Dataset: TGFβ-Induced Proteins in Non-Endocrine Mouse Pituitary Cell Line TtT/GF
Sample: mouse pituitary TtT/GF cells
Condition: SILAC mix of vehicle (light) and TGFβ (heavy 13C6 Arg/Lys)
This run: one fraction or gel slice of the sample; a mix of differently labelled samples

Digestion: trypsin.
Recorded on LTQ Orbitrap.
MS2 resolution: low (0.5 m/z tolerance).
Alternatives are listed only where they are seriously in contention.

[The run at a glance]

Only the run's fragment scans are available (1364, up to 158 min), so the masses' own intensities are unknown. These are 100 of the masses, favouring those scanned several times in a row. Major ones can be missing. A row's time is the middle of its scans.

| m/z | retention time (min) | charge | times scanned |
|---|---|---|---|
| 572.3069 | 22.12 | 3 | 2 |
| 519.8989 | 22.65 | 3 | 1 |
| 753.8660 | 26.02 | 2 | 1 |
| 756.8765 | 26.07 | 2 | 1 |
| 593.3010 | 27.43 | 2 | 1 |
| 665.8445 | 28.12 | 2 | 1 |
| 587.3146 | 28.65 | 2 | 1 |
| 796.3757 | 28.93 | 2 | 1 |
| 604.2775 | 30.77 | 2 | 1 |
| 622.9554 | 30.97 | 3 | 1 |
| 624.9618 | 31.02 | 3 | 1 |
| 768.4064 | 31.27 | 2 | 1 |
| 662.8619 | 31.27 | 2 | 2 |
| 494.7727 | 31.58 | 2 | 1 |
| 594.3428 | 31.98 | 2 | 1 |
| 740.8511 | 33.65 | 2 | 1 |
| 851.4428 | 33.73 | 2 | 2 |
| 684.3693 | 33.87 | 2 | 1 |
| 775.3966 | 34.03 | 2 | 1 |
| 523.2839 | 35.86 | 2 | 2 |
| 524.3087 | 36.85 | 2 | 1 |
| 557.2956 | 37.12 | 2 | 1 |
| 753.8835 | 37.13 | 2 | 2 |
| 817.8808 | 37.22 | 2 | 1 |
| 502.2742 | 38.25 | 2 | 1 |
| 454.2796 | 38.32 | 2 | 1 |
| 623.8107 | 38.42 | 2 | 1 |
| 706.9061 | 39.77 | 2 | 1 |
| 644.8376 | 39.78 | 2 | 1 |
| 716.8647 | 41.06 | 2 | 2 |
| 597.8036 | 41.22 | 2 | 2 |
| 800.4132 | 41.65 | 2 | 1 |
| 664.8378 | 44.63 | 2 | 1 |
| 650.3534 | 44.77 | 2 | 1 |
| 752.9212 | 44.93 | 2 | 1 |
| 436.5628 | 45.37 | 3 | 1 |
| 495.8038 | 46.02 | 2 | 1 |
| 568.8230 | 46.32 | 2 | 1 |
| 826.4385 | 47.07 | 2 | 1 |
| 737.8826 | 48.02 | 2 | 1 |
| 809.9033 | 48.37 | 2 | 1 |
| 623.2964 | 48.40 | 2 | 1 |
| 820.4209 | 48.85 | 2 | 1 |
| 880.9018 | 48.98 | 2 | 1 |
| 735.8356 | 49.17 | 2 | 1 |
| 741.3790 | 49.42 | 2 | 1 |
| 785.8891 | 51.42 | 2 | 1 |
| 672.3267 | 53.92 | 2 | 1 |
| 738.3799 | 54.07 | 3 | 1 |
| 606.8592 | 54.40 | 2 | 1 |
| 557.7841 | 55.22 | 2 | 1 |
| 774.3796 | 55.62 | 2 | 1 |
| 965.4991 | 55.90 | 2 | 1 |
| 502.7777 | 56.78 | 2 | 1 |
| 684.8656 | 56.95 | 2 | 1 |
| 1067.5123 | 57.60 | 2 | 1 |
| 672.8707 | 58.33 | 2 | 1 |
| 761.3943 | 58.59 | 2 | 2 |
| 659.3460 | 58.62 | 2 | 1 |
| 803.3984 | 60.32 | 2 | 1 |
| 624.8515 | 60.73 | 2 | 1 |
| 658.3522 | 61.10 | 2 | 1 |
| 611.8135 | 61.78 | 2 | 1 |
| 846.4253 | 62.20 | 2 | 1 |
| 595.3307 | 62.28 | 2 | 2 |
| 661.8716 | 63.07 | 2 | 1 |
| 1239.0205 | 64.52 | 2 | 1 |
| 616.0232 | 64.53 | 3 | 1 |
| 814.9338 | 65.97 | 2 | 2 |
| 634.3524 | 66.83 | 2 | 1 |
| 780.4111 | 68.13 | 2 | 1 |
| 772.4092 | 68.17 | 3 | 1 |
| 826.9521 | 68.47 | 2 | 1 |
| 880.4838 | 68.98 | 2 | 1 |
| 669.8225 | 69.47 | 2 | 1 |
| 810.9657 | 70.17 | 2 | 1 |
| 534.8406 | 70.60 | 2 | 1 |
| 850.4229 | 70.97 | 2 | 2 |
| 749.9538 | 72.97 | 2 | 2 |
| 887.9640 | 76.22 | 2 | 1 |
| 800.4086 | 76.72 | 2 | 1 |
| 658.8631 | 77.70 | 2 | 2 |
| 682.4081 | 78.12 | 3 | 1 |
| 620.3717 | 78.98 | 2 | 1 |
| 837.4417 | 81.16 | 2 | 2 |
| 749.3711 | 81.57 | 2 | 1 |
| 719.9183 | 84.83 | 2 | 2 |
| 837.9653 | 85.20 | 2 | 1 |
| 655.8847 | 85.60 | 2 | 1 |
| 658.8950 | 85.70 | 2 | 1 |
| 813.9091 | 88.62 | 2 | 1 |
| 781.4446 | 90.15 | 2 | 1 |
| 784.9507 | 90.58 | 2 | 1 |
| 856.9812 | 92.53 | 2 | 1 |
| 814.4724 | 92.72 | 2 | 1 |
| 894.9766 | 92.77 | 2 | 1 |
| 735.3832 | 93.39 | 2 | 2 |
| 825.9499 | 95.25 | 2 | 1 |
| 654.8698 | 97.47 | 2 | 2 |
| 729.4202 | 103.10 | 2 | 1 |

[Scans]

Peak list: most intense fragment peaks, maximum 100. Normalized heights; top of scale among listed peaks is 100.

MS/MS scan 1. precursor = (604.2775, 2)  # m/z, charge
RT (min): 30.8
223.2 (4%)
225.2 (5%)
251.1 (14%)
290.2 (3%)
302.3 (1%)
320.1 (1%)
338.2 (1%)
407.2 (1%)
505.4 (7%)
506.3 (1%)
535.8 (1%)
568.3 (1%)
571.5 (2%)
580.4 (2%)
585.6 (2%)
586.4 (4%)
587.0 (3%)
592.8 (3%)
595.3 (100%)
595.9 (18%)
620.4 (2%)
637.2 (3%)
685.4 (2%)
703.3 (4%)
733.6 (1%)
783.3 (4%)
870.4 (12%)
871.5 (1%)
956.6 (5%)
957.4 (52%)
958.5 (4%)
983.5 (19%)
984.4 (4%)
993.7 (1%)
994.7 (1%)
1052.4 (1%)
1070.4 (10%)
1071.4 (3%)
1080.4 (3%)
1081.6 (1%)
Explained peaks: y4 (505.4); y5 +D (620.4); y6 +Y (783.3); y7 +S (870.4); y8 +L (983.5); y9 +S (1070.4); b2 +HS (225.2); b6 (703.3); b6-H2O (685.4); precursor-H2O++ (595.3); y4 isotope (506.3); y7 isotope (871.5); y8 isotope (984.4); y9 isotope (1071.4)
What it could be:
1) HSLSYDC[Carbamidomethyl]IGR (0.99)
From: Hydroxymethylglutaryl-CoA synthase, cytoplasmic (Hmgcs1, Q8JZK9)

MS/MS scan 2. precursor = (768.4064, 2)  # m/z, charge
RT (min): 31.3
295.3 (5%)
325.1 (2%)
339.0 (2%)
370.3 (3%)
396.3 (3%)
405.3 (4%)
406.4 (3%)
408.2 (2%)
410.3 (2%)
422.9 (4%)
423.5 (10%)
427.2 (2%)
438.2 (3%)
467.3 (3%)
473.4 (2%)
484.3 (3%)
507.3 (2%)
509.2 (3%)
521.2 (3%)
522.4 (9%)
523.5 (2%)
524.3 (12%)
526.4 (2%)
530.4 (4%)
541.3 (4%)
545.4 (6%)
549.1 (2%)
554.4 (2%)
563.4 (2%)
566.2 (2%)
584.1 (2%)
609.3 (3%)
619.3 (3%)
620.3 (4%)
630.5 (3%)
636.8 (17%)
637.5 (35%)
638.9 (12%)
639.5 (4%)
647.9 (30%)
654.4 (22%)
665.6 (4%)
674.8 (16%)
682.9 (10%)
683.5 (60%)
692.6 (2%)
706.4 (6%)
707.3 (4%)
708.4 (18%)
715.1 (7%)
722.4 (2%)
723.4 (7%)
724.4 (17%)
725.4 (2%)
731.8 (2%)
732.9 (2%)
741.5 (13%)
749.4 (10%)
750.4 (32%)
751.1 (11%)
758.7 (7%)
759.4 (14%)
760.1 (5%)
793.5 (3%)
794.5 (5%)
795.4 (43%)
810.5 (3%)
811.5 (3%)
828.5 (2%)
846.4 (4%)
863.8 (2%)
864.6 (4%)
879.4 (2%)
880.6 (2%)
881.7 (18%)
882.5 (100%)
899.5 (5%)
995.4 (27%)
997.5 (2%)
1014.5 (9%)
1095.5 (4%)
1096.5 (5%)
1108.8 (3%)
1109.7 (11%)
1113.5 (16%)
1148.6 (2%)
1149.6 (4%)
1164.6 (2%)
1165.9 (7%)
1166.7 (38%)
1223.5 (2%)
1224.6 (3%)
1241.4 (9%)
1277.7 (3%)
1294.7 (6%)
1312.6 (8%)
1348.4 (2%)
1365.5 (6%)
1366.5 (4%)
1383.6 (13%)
Explained peaks: y3 +AAK[Label:13C(6)] (295.3); y4 +Q (423.5); y5 +V (522.4); y6 +D (637.5); y7 +A (708.4); y8 +S (795.4); y9 +S (882.5); y10 +L (995.4); y11 +N (1109.7); y12 +G (1166.7); y13++ +Q (647.9); y14++ +A (683.5); b4 (370.3); b5 +G (427.2); b6 +N (541.3); b7 +L (654.4); b8 +S (741.5); b9 +S (828.5); b10 +A (899.5); b11 +D (1014.5); b12 +V (1113.5); b13 +Q (1241.4); b14 +A (1312.6); b15 +A (1383.6); y4-H2O (405.3); y6-H2O (619.3); y6-NH3 (620.3); y9-H2O (864.6); y12-H2O (1148.6); y12-NH3 (1149.6); y13-NH3 (1277.7); y13-H2O++ (638.9); b5-NH3 (410.3); b6-NH3 (524.3); b8-H2O (723.4); b8-NH3 (724.4); b9-H2O (810.5); b10-H2O (881.7); b11-NH3 (997.5); b12-NH3 (1096.5); b13-NH3 (1224.6); precursor-H2O++ (759.4); b8-NH3 isotope (725.4)
What it could be:
1) AVAQGNLSSADVQAAK[Label:13C(6)] (0.99)
From: Cytochrome b-c1 complex subunit 2, mitochondrial (Uqcrc2, Q9DB77)

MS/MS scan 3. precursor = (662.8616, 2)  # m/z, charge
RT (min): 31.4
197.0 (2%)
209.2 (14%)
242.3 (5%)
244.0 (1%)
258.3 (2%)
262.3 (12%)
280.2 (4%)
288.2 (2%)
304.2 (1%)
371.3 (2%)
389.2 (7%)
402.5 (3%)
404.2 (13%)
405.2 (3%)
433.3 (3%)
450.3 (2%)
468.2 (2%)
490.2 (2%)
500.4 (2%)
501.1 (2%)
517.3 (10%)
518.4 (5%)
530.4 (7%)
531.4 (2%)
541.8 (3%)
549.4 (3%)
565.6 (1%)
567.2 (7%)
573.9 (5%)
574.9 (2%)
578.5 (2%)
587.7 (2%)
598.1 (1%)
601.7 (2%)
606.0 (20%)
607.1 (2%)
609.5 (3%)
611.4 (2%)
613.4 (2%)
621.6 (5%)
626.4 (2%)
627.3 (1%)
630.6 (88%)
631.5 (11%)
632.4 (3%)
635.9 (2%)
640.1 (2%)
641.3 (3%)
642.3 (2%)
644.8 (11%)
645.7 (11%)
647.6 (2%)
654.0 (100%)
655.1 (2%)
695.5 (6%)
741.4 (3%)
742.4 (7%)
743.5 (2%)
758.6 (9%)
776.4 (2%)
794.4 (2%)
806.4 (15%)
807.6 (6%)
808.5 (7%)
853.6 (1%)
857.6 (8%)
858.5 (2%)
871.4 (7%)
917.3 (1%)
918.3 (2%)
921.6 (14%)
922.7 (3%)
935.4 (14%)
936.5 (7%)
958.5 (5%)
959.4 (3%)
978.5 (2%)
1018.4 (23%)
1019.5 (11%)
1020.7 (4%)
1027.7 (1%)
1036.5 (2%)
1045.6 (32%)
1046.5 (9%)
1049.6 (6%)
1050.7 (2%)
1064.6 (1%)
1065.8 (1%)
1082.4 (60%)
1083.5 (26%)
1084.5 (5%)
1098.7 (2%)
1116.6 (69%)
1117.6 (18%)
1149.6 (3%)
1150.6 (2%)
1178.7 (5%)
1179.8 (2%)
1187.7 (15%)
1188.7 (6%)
Explained peaks: y4 (404.2); y5 +L (517.3); y6 +I (630.6); y7 +Q (758.6); y8 +V (857.6); y9 +T (958.5); y10 +S (1045.6); y11 +A (1116.6); y12 +A (1187.7); b2 +HA (209.2); b3 +A (280.2); b7 (695.5); b8 +I (808.5); b9 +L (921.6); b10 +G (978.5); b11 +A (1049.6); b12 +E (1178.7); y6-NH3 (613.4); y7-NH3 (741.4); y11-H2O (1098.7); b3-H2O (262.3); precursor-H2O++ (654.0); y4 isotope (405.2); y6 isotope (631.5); y8 isotope (858.5); b9 isotope (922.7); y9 isotope (959.4); y10 isotope (1046.5); b11 isotope (1050.7); y11 isotope (1117.6); b12 isotope (1179.8); y12 isotope (1188.7)
What it could be:
1) HAASTVQILGAEK (0.99)
From: Nucleolar protein 58 (Nop58, Q6DFW4)

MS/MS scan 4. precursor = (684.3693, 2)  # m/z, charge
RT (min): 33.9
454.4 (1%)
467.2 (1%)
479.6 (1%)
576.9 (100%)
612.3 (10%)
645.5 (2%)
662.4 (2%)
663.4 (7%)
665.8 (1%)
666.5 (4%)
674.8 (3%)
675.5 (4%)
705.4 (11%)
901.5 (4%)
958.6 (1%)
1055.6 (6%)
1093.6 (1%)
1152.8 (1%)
Explained peaks: y6 (705.4); y8 +PV (901.5); y10 +PG (1055.6); y11++ +P (576.9); y12++ +A (612.3); b8 (663.4); precursor-H2O++ (675.5)
What it could be:
1) GSAPPGPVPEGQIR[Label:13C(6)] (0.99)
From: Glutathione S-transferase omega-1 (Gsto1, O09131)

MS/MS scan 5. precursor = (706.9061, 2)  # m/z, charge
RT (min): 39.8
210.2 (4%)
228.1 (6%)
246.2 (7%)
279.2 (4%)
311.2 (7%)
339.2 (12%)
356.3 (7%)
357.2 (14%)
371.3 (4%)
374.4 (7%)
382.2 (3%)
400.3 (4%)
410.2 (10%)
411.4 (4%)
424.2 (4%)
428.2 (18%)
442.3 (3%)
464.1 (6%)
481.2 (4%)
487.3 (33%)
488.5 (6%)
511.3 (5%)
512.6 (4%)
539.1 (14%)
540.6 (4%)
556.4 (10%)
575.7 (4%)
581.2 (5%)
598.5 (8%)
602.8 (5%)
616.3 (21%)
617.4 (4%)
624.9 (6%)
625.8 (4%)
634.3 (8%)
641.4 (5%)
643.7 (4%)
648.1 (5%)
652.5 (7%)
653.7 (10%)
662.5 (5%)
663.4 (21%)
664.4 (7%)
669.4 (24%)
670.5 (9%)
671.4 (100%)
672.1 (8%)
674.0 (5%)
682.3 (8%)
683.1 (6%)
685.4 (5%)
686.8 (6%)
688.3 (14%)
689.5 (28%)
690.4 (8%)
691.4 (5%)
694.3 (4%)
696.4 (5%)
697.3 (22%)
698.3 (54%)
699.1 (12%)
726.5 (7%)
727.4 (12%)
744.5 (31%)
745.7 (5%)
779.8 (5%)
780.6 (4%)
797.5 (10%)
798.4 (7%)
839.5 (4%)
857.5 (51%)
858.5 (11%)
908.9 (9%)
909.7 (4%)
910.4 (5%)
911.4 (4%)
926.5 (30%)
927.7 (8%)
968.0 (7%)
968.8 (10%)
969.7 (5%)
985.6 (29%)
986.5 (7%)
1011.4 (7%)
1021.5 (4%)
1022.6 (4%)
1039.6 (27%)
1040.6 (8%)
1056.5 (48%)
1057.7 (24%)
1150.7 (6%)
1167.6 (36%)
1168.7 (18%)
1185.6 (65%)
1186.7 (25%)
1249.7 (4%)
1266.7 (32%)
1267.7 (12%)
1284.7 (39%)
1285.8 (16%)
Explained peaks: y2 +VK (246.2); y3 +Q (374.4); y4 +L (487.3); y5 +E (616.3); y6 +Q (744.5); y7 +L (857.5); y8 +Q (985.6); y9 +A (1056.5); y10 +E (1185.6); y11 +V (1284.7); b3 +KVE (357.2); b4 +A (428.2); b5 +Q (556.4); b6 +L (669.4); b7 +Q (797.5); b8 +E (926.5); b9 +L (1039.6); b10 +Q (1167.6); b11 +V (1266.7); y3-H2O (356.3); y6-NH3 (727.4); y7-H2O (839.5); b2-H2O (210.2); b3-H2O (339.2); b4-H2O (410.2); b5-NH3 (539.1); b9-H2O (1021.5); b9-NH3 (1022.6); b11-NH3 (1249.7); a4 (400.3); a6 (641.4); precursor-H2O++ (698.3); y4 isotope (488.5); y5 isotope (617.4); b6 isotope (670.5); y7 isotope (858.5); b8 isotope (927.7); y8 isotope (986.5); b9 isotope (1040.6); y9 isotope (1057.7); b10 isotope (1168.7); y10 isotope (1186.7); y11 isotope (1285.8)
What it could be:
1) KVEAQLQELQVK (0.99)
From: Myosin-9 (Myh9, Q8VDD5)

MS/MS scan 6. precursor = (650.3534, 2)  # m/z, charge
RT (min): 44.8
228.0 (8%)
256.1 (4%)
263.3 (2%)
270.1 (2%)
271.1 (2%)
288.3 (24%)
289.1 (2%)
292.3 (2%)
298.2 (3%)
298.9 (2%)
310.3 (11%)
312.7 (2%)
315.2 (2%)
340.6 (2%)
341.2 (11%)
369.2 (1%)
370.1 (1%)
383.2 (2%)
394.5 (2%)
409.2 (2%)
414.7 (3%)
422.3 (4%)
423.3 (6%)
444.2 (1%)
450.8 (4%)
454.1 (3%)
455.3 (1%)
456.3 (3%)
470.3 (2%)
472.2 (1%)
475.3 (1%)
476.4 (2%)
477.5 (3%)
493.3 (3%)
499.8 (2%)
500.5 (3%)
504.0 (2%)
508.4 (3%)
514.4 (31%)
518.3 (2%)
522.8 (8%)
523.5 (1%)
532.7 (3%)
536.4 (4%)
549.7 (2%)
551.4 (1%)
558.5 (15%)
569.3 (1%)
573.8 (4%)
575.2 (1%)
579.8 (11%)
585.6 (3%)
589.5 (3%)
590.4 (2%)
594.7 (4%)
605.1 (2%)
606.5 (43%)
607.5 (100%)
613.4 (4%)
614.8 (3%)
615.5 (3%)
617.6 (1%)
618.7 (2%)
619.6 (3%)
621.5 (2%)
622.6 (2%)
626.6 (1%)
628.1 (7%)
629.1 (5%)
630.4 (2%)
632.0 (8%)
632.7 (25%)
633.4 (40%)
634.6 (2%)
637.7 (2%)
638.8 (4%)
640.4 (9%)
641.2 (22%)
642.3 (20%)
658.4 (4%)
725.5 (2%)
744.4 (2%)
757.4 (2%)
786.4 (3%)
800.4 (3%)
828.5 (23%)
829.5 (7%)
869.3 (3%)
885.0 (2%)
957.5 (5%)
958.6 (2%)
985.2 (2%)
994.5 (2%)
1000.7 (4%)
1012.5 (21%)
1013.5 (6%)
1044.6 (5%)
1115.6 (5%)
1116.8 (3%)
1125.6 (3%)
Explained peaks: y2 +IR (288.3); y4 +PE (514.4); y6 +WK (828.5); y7 +E (957.5); y8 +S (1044.6); y8++ (522.8); y9 +A (1115.6); y9++ (558.5); b3 +ALA (256.1); b6 +SEW (658.4); b7 +K (786.4); b9 +PE (1012.5); b10 +I (1125.6); b6-H2O (640.4); a4 (315.2); a6 (630.4); precursor-H2O++ (641.2); y6 isotope (829.5); y7 isotope (958.6); b9 isotope (1013.5); y9 isotope (1116.8)
What it could be:
1) ALASEWKPEIR (0.99)
From: Neural cell adhesion molecule 1 (Ncam1, P13595)

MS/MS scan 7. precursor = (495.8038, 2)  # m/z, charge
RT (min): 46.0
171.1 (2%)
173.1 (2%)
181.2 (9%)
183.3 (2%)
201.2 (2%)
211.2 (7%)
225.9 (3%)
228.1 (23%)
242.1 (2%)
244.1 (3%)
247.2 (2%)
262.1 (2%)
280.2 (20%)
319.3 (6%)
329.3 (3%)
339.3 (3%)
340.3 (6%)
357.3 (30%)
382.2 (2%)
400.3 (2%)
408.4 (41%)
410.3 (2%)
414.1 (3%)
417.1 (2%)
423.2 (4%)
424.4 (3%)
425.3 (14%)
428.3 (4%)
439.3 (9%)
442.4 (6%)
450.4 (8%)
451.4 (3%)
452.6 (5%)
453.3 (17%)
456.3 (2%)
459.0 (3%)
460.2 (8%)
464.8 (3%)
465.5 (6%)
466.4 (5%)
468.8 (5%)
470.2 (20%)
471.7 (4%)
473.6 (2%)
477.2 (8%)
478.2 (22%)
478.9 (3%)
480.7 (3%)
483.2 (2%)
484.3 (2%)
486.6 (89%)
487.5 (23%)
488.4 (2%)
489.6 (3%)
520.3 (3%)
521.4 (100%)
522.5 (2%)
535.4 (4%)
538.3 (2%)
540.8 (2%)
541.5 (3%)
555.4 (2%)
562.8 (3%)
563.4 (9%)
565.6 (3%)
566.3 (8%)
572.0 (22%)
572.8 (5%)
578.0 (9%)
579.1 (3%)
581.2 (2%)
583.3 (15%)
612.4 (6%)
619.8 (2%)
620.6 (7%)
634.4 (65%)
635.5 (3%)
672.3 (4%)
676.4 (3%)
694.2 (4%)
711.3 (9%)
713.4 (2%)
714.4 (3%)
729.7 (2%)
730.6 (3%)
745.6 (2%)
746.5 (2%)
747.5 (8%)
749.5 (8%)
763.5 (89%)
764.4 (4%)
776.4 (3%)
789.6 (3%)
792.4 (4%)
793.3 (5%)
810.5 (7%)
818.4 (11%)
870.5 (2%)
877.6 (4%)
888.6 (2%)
Explained peaks: y1 +R[Label:13C(6)] (181.2); y2 +V (280.2); y3 +Q (408.4); y4 +L (521.4); y5 +I (634.4); y6 +E (763.5); y7 +N (877.6); y7++ (439.3); b2 +LN (228.1); b3 +E (357.3); b4 +I (470.2); b5 +L (583.3); b6 +Q (711.3); b7 +V (810.5); b2-NH3 (211.2); b3-NH3 (340.3); b4-NH3 (453.3); b7-H2O (792.4); precursor-H2O++ (486.6); y4 isotope (522.5); y5 isotope (635.5); y6 isotope (764.4)
What it could be:
1) LNEILQVR[Label:13C(6)] (0.99)
From: Eukaryotic translation initiation factor 3 subunit C (Eif3c, Q8R1B4)

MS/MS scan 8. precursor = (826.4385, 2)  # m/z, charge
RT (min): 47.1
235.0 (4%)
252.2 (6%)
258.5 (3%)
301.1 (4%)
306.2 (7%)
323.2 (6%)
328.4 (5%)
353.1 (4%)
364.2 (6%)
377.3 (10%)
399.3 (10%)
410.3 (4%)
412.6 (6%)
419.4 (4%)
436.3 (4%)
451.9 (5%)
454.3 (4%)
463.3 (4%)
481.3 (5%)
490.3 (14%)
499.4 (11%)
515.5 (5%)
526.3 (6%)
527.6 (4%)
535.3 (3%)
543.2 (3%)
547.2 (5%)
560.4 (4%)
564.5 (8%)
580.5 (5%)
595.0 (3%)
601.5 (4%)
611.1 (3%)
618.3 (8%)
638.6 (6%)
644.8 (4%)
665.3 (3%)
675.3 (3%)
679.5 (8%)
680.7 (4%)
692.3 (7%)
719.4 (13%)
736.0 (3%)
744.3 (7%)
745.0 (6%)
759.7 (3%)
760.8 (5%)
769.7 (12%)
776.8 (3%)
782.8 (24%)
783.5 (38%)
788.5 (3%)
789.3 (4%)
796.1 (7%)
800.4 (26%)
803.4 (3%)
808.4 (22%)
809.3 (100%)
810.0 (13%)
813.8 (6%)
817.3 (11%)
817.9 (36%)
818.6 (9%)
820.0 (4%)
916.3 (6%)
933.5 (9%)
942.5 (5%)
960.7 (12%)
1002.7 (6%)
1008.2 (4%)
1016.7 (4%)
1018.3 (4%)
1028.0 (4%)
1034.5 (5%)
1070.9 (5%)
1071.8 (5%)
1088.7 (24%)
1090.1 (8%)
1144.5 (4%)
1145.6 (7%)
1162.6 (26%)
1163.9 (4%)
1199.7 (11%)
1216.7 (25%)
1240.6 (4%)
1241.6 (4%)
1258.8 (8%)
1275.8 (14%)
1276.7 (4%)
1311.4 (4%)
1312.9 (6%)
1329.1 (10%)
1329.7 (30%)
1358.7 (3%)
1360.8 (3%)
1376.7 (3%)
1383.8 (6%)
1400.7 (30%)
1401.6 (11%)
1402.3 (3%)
Explained peaks: y3 +TEK (377.3); y4 +L (490.3); y5 +Q (618.3); y6 +T (719.4); y8 +QL (960.7); y9 +Q (1088.7); y10 +Q (1216.7); y11 +L (1329.7); y12 +A (1400.7); y13++ +H (769.7); b2 +NH (252.2); b3 +A (323.2); b4 +L (436.3); b5 +Q (564.5); b6 +Q (692.3); b8 +QL (933.5); b9 +T (1034.5); b10 +Q (1162.6); b11 +L (1275.8); b12 +T (1376.7); y8-H2O (942.5); y10-NH3 (1199.7); y12-NH3 (1383.8); b2-NH3 (235.0); b3-NH3 (306.2); b4-NH3 (419.4); b5-NH3 (547.2); b6-NH3 (675.3); b7-NH3 (803.4); b9-H2O (1016.7); b10-NH3 (1145.6); b11-NH3 (1258.8); b12-H2O (1358.7); precursor-H2O++ (817.3); b11 isotope (1276.7); y12 isotope (1401.6)
What it could be:
1) NHALQQQLTQLTEK (0.99)
From: Early endosome antigen 1 (Eea1, Q8BL66)

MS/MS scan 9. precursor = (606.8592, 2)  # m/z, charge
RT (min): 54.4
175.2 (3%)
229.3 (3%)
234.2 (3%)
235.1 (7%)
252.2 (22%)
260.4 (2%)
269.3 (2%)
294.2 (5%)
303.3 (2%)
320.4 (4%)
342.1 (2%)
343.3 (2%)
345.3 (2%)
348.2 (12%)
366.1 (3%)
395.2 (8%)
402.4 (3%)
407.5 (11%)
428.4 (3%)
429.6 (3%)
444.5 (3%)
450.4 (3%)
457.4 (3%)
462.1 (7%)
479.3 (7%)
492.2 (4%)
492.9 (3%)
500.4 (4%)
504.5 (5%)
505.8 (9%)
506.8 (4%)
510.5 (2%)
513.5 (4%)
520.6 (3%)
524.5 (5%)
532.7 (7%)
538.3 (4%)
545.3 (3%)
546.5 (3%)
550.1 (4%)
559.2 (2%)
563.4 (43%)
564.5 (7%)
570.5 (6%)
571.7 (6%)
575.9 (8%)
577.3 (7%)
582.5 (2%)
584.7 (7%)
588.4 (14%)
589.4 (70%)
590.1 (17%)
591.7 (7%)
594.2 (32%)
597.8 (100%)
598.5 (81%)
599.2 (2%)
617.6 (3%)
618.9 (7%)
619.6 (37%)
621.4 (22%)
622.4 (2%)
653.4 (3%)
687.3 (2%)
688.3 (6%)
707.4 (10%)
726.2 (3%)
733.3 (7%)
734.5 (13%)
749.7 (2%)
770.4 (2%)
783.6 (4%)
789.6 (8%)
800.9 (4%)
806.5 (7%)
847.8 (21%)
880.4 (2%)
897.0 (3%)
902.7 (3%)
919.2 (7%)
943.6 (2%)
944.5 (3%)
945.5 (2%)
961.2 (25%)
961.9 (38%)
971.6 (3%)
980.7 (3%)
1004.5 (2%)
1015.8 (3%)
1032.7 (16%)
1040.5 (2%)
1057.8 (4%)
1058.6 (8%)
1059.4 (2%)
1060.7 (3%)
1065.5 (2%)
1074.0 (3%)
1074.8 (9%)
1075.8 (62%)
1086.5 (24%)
Explained peaks: y2 +IR[Label:13C(6)] (294.2); y3 +I (407.5); y5 +LV (619.6); y6 +D (734.5); y7 +L (847.8); y8 +N (961.9); y9 +N (1075.8); b2 +HN (252.2); b4 +NL (479.3); b5 +D (594.2); b6 +L (707.4); b7 +V (806.5); b9 +II (1032.7); y9-H2O (1057.8); y9-NH3 (1058.6); b2-H2O (234.2); b2-NH3 (235.1); b3-H2O (348.2); b5-NH3 (577.3); precursor-H2O++ (597.8); y9-NH3 isotope (1059.4)
What it could be:
1) HNNLDLVIIR[Label:13C(6)] (0.99)
From: Isocitrate dehydrogenase [NAD] subunit, mitochondrial (Idh3b, Q91VA7)

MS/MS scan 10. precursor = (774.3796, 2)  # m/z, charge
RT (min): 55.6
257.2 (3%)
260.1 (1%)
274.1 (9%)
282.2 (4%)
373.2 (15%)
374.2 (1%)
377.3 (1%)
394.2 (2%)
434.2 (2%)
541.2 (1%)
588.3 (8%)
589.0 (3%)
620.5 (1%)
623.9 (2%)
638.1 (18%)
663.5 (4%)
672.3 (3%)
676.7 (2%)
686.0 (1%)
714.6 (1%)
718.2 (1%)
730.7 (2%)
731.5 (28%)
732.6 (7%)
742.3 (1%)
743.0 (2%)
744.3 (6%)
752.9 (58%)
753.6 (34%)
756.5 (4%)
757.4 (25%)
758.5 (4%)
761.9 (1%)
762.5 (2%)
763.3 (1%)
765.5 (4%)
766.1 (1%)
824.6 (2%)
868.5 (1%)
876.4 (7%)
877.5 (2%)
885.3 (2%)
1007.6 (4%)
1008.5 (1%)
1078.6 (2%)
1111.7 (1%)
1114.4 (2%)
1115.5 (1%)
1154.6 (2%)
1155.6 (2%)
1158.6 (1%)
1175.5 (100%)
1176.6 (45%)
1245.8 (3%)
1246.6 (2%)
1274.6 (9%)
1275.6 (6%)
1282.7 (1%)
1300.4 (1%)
Explained peaks: y4 (434.2); y8 (876.4); y9 +M (1007.6); y10 +A (1078.6); y11 +P (1175.5); y11++ (588.3); y12 +V (1274.6); y12++ (638.1); b2 +LC[Carbamidomethyl] (274.1); b3 +V (373.2); b6 +PAM (672.3); b10 (1114.4); y7-H2O (744.3); b2-NH3 (257.2); precursor-H2O++ (765.5); b3 isotope (374.2); y8 isotope (877.5); y9 isotope (1008.5); b10 isotope (1115.5); y11 isotope (1176.6); y12 isotope (1275.6)
What it could be:
1) LC[Carbamidomethyl]VPAMNVNDSVTK (0.99)
From: Putative adenosylhomocysteinase 3 (Ahcyl2, Q68FL4) (or a close relative)

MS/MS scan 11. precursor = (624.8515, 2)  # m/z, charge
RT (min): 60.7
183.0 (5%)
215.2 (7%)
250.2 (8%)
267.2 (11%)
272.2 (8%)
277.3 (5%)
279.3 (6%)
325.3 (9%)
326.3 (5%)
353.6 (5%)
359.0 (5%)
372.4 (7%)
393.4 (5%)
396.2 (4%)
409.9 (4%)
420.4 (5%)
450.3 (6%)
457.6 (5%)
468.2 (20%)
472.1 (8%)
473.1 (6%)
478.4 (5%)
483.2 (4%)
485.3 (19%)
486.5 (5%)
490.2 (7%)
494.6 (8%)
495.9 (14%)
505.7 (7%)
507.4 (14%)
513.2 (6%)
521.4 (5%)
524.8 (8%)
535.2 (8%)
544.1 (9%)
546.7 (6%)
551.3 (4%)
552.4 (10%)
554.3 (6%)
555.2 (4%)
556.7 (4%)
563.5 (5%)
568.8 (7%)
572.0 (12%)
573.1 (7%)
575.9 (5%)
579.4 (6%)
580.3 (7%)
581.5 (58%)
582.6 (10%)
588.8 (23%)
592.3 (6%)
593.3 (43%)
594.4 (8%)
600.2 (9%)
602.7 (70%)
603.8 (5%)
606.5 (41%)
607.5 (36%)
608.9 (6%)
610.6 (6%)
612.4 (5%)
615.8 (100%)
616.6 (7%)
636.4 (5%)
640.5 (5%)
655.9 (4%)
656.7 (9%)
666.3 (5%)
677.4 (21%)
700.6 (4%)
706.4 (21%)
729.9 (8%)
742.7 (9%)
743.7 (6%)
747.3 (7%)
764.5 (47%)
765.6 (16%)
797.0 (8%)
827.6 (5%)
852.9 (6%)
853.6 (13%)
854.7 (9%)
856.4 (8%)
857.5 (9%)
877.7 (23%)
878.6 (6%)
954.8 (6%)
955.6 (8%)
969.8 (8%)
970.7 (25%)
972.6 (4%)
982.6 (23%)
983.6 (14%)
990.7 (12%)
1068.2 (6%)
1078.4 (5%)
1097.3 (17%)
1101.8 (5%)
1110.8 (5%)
Explained peaks: y3 +VLR[Label:13C(6)] (393.4); y4 +N (507.4); y6 +GL (677.4); y7 +S (764.5); y8 +I (877.7); b5 (485.3); b9 (856.4); b10 +V (955.6); y2-NH3 (277.3); b5-NH3 (468.2); b6-H2O (554.3); precursor-H2O++ (615.8); y7 isotope (765.6); y8 isotope (878.6)
What it could be:
1) DAGQISGLNVLR[Label:13C(6)] (0.99)
From: Stress-70 protein, mitochondrial (Hspa9, P38647)

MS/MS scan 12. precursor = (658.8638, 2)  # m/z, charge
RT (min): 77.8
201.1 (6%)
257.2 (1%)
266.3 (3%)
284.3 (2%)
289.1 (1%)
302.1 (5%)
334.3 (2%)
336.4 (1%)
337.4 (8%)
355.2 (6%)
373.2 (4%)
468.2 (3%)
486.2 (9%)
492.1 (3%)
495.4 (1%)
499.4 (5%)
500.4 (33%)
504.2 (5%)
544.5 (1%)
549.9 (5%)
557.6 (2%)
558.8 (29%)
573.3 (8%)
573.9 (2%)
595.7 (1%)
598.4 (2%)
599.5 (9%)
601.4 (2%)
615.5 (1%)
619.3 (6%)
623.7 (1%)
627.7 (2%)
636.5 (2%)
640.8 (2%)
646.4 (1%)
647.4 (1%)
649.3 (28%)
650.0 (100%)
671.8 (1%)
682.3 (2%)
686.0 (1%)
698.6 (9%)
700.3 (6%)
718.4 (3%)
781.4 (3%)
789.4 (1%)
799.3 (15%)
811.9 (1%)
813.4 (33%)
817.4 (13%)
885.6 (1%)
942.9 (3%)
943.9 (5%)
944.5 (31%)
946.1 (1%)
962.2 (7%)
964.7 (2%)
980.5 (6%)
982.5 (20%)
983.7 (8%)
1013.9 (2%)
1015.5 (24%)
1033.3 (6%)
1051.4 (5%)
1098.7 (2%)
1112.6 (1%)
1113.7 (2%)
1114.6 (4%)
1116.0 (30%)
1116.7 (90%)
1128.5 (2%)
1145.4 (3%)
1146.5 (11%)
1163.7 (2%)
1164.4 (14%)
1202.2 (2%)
Explained peaks: y2 +LK[Label:13C(6)] (266.3); y3 +A (337.4); y4 +Y (500.4); y5 +V (599.5); y6 +V (698.6); y7 +D (813.4); y8 +M (944.5); y9 +A (1015.5); y10 +T (1116.7); y10++ (558.8); b2 +TV (201.1); b3 +T (302.1); b4 +A (373.2); b5 +M (504.2); b6 +D (619.3); b7 +V (718.4); b8 +V (817.4); b9 +Y (980.5); b10 +A (1051.4); b11 +L (1164.4); b4-H2O (355.2); b5-H2O (486.2); b7-H2O (700.3); b8-H2O (799.3); b11-H2O (1146.5); precursor-H2O++ (650.0)
What it could be:
1) TVTAMDVVYALK[Label:13C(6)] (0.99)
From: Histone H4 (H4c1, P62806)

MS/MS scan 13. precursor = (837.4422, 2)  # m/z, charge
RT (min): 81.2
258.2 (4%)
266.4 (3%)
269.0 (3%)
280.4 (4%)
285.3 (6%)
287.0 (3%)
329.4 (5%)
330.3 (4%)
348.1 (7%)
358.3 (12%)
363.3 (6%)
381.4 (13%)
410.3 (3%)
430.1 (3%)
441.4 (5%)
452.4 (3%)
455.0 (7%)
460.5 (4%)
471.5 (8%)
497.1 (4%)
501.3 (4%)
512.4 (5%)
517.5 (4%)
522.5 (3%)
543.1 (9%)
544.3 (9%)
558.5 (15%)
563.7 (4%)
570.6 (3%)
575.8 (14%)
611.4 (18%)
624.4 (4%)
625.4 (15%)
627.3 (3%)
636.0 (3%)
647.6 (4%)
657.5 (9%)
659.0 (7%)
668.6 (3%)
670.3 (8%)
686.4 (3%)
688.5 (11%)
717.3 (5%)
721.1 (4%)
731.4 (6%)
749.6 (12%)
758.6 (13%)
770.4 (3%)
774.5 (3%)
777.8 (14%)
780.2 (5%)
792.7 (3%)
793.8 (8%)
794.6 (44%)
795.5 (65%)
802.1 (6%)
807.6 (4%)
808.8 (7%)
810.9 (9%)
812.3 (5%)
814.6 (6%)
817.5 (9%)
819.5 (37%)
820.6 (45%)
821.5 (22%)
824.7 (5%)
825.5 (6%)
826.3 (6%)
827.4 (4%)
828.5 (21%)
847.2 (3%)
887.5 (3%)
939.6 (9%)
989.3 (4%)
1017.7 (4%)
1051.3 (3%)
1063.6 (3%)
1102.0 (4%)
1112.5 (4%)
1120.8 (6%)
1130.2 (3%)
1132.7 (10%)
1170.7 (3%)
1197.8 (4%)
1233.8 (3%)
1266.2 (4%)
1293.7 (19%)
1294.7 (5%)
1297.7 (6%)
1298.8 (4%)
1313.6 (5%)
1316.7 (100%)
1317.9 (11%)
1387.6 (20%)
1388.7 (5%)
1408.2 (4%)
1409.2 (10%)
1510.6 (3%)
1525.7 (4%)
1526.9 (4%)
Explained peaks: y2 +LK[Label:13C(6)] (266.4); y3 +D (381.4); y5 +LY (657.5); y6 +L (770.4); y9 +SFQ (1132.7); y11 +PS (1316.7); y12 +A (1387.6); y13++ +Q (758.6); b4 (358.3); b10 (1017.7); b12 +LY (1293.7); y3-H2O (363.3); y13-H2O++ (749.6); b7-H2O (611.4); b9-NH3 (887.5); precursor-H2O++ (828.5); b12 isotope (1294.7); y11 isotope (1317.9); y12 isotope (1388.7)
What it could be:
1) ASQAPSSFQLLYDLK[Label:13C(6)] (0.99)
From: C-1-tetrahydrofolate synthase, cytoplasmic (Mthfd1, Q922D8)

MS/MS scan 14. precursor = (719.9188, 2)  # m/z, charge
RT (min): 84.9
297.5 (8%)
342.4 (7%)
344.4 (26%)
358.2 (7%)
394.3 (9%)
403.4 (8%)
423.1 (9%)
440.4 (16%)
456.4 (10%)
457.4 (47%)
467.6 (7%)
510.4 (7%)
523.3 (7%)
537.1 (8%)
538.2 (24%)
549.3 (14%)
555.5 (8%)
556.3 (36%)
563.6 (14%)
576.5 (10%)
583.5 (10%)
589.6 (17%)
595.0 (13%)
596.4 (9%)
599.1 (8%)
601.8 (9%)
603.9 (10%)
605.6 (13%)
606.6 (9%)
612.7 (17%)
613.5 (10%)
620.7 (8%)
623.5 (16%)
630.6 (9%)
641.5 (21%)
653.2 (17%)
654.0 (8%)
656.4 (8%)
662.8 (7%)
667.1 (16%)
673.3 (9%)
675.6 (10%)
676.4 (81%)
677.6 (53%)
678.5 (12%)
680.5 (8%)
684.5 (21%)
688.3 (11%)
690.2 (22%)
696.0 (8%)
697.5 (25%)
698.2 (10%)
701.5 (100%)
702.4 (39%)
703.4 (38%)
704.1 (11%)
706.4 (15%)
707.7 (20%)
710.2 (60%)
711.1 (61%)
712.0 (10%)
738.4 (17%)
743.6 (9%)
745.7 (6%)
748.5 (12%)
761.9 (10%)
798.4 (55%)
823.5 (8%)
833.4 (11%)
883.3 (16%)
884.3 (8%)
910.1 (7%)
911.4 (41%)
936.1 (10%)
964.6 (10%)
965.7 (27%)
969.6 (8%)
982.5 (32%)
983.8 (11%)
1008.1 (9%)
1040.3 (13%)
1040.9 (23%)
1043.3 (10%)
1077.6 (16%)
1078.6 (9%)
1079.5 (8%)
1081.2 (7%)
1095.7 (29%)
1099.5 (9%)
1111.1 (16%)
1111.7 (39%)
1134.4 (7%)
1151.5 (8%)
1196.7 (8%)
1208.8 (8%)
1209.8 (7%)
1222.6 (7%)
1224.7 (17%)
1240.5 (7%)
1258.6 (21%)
Explained peaks: y2 +YR[Label:13C(6)] (344.4); y3 +L (457.4); y4 +V (556.3); y5 +Q (684.5); y6 +N (798.4); y7 +L (911.4); y7++ (456.4); y9 +AE (1111.7); y10 +L (1224.7); b6 (641.5); b9 +NQV (982.5); b10 +L (1095.7); b11 +Y (1258.6); b5-H2O (510.4); b6-H2O (623.5); b7-NH3 (738.4); b9-H2O (964.6); b10-H2O (1077.6); precursor-H2O++ (711.1); b10-H2O isotope (1078.6)
What it could be:
1) LTLAELNQVLYR[Label:13C(6)] (0.99)
From: Glycogen debranching enzyme (Agl, F8VPN4)

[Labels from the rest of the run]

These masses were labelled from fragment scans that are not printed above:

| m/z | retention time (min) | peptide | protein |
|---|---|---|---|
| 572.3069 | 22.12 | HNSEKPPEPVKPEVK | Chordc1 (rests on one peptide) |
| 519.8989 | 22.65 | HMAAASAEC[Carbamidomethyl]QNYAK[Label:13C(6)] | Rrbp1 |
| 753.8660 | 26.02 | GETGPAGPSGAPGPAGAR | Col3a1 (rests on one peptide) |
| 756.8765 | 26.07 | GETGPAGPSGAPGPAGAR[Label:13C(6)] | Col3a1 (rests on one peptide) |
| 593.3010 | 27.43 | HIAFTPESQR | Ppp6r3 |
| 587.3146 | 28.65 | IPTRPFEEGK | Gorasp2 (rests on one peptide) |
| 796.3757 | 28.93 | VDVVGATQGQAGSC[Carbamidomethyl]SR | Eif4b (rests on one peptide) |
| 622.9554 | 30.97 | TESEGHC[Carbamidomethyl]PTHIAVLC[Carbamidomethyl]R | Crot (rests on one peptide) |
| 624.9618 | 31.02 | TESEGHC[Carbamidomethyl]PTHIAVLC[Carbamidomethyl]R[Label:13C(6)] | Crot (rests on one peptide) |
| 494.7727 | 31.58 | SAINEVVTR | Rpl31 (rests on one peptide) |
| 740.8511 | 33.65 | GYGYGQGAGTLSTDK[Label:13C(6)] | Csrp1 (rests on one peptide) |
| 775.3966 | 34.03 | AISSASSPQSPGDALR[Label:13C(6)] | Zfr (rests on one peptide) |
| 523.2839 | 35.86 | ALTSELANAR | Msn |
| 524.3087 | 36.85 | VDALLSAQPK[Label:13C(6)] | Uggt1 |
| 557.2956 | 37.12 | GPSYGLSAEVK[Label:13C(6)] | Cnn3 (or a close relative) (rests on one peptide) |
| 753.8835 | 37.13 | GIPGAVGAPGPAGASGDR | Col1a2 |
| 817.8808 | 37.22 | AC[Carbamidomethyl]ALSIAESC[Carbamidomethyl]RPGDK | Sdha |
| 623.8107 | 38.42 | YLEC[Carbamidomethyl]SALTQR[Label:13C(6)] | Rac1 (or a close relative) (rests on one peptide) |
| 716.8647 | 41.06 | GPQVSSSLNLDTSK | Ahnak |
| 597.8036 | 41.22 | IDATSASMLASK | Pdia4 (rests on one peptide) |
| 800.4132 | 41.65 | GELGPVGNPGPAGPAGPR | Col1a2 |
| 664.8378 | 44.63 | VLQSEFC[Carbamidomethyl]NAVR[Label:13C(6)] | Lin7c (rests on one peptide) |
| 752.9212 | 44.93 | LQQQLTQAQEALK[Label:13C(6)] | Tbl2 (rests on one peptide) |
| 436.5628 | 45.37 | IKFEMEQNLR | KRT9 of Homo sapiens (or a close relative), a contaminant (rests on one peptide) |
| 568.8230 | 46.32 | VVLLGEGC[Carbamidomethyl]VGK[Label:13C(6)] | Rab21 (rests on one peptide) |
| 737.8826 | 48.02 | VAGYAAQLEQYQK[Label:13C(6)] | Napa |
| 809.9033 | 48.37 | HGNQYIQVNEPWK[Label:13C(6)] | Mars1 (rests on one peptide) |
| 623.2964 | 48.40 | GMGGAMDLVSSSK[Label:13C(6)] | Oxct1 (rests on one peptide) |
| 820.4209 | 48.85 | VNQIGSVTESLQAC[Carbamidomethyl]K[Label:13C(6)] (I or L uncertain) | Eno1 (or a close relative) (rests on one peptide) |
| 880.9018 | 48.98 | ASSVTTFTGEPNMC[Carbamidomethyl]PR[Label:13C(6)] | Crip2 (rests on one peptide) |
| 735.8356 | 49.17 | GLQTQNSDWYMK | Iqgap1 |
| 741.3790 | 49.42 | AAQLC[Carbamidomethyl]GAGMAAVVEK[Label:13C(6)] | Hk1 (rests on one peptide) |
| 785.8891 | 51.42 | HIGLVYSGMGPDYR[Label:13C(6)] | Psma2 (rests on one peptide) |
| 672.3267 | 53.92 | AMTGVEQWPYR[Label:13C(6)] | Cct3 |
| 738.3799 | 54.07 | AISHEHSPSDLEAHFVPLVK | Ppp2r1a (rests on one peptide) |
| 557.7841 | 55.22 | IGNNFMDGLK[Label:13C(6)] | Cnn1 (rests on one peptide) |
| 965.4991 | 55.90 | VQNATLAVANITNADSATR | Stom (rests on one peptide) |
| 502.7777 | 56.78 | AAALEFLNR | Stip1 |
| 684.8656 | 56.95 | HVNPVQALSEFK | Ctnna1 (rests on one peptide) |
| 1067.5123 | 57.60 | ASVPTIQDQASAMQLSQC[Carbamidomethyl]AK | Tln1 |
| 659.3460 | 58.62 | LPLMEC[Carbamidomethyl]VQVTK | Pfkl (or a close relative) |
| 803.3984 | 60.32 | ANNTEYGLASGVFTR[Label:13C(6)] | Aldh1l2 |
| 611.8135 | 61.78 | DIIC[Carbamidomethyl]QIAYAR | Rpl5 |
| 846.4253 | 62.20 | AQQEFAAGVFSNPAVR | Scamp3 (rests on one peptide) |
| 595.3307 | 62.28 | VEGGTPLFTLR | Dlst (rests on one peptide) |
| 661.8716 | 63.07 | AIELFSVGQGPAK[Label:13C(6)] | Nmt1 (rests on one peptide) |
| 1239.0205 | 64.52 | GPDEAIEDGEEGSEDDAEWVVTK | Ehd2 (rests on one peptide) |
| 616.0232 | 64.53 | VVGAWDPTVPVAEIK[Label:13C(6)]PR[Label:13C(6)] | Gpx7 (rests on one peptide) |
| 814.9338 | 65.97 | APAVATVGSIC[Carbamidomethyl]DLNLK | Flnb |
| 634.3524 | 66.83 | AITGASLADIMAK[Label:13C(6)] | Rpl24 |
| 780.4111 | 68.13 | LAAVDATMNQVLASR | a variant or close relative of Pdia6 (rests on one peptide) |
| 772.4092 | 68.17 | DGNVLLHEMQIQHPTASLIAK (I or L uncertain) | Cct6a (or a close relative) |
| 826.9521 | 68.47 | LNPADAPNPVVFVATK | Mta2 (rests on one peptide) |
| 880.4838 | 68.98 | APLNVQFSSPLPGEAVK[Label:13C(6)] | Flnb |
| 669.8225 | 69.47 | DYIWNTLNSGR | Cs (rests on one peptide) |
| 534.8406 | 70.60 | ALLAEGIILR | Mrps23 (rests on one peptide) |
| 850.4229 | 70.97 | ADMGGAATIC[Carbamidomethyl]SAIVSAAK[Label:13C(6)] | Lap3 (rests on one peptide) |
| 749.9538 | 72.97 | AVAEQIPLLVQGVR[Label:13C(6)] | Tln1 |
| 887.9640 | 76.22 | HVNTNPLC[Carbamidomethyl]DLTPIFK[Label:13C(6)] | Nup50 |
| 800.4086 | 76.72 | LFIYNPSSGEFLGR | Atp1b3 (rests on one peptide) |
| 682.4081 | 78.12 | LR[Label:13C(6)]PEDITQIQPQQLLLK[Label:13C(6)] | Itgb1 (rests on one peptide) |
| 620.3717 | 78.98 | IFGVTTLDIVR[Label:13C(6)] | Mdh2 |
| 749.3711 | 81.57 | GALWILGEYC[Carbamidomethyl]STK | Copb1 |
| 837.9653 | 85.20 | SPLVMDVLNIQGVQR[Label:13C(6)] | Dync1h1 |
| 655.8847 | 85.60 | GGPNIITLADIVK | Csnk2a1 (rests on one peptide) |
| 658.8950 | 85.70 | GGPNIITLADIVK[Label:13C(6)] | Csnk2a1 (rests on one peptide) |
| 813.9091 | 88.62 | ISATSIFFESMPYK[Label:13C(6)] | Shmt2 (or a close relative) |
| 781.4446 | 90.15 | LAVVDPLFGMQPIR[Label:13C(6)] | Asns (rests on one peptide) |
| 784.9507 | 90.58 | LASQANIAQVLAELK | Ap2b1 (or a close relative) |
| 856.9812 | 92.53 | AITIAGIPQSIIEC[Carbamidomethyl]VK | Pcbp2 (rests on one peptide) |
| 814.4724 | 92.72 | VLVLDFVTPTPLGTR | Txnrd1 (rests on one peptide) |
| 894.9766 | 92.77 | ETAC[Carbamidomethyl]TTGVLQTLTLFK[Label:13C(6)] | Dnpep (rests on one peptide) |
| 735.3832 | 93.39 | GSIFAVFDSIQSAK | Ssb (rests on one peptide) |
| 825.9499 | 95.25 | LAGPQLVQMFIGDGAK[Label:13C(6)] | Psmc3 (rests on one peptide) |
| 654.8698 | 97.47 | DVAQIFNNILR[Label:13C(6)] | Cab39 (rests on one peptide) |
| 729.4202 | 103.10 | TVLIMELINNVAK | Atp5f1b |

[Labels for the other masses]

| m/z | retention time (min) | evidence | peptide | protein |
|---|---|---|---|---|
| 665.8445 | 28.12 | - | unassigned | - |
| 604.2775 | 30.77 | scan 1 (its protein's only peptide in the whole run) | HSLSYDC[Carbamidomethyl]IGR | Hmgcs1 (rests on one peptide) |
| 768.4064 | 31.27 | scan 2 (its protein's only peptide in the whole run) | AVAQGNLSSADVQAAK[Label:13C(6)] | Uqcrc2 (rests on one peptide) |
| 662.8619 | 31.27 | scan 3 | HAASTVQILGAEK | Nop58 |
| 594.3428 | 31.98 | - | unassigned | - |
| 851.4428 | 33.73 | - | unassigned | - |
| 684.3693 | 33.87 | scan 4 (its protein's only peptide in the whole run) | GSAPPGPVPEGQIR[Label:13C(6)] | Gsto1 (rests on one peptide) |
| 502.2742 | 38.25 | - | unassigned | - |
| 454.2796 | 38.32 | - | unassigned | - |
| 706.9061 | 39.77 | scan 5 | KVEAQLQELQVK | Myh9 |
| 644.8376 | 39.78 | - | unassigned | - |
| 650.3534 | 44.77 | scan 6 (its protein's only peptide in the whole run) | ALASEWKPEIR | Ncam1 (rests on one peptide) |
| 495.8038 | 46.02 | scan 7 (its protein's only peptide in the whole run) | LNEILQVR[Label:13C(6)] | Eif3c (rests on one peptide) |
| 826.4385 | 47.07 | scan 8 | NHALQQQLTQLTEK | Eea1 |
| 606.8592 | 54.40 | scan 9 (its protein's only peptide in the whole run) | HNNLDLVIIR[Label:13C(6)] | Idh3b (rests on one peptide) |
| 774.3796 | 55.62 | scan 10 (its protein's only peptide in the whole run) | LC[Carbamidomethyl]VPAMNVNDSVTK | Ahcyl2 (or a close relative) (rests on one peptide) |
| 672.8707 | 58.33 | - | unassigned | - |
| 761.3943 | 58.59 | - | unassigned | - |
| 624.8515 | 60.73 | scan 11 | DAGQISGLNVLR[Label:13C(6)] | Hspa9 |
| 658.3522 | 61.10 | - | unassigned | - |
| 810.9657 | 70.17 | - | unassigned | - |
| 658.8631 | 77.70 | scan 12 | TVTAMDVVYALK[Label:13C(6)] | H4c1 |
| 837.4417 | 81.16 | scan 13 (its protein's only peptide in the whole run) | ASQAPSSFQLLYDLK[Label:13C(6)] | Mthfd1 (rests on one peptide) |
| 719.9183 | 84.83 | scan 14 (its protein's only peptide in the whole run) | LTLAELNQVLYR[Label:13C(6)] | Agl (rests on one peptide) |

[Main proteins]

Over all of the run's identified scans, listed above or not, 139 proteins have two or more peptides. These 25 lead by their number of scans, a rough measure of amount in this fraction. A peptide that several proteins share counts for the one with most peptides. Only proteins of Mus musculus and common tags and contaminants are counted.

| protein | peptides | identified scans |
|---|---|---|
| Plectin (Plec, Q9QXS1) | 18 | 24 |
| Filamin-A (Flna, Q8BTM8) | 10 | 17 |
| Filamin-B (Flnb, Q80X90) | 10 | 17 |
| Fibronectin (Fn1, P11276) | 9 | 16 |
| Collagen alpha-2(I) chain (Col1a2, Q01149) | 9 | 15 |
| Talin-1 (Tln1, P26039) | 8 | 13 |
| Histone H4 (H4c1, P62806) | 2 | 13 |
| ATP synthase F(1) complex catalytic subunit beta, mitochondrial (Atp5f1b, P56480) | 7 | 12 |
| Actin, cytoplasmic 2 (Actg1, P63260) (or a close relative) | 2 | 12 |
| Collagen alpha-1(I) chain (Col1a1, P11087) | 8 | 11 |
| AHNAK nucleoprotein (Ahnak, E9Q616) | 8 | 11 |
| Heat shock protein HSP 90-beta (Hsp90ab1, P11499) | 5 | 11 |
| Filamin-C (Flnc, Q8VHX6) | 5 | 8 |
| Moesin (Msn, P26041) | 4 | 8 |
| Unconventional myosin-Ic (Myo1c, Q9WTI7) | 4 | 8 |
| Prolow-density lipoprotein receptor-related protein 1 (Lrp1, Q91ZX7) | 5 | 7 |
| Vinculin (Vcl, Q64727) | 4 | 7 |
| Tubulin alpha-1A chain (Tuba1a, P68369) (or a close relative) | 3 | 7 |
| ATP-dependent 6-phosphofructokinase, liver type (Pfkl, P12382) | 4 | 6 |
| Heat shock cognate 71 kDa protein (Hspa8, P63017) | 4 | 6 |
| Phosphoglycerate kinase 1 (Pgk1, P09411) | 3 | 6 |
| Vimentin (Vim, P20152) | 3 | 6 |
| Chondroitin sulfate proteoglycan 4 (Cspg4, Q8VHY0) | 3 | 6 |
| Far upstream element-binding protein 2 (Khsrp, Q3U0V1) | 3 | 6 |
| Myosin-9 (Myh9, Q8VDD5) | 3 | 6 |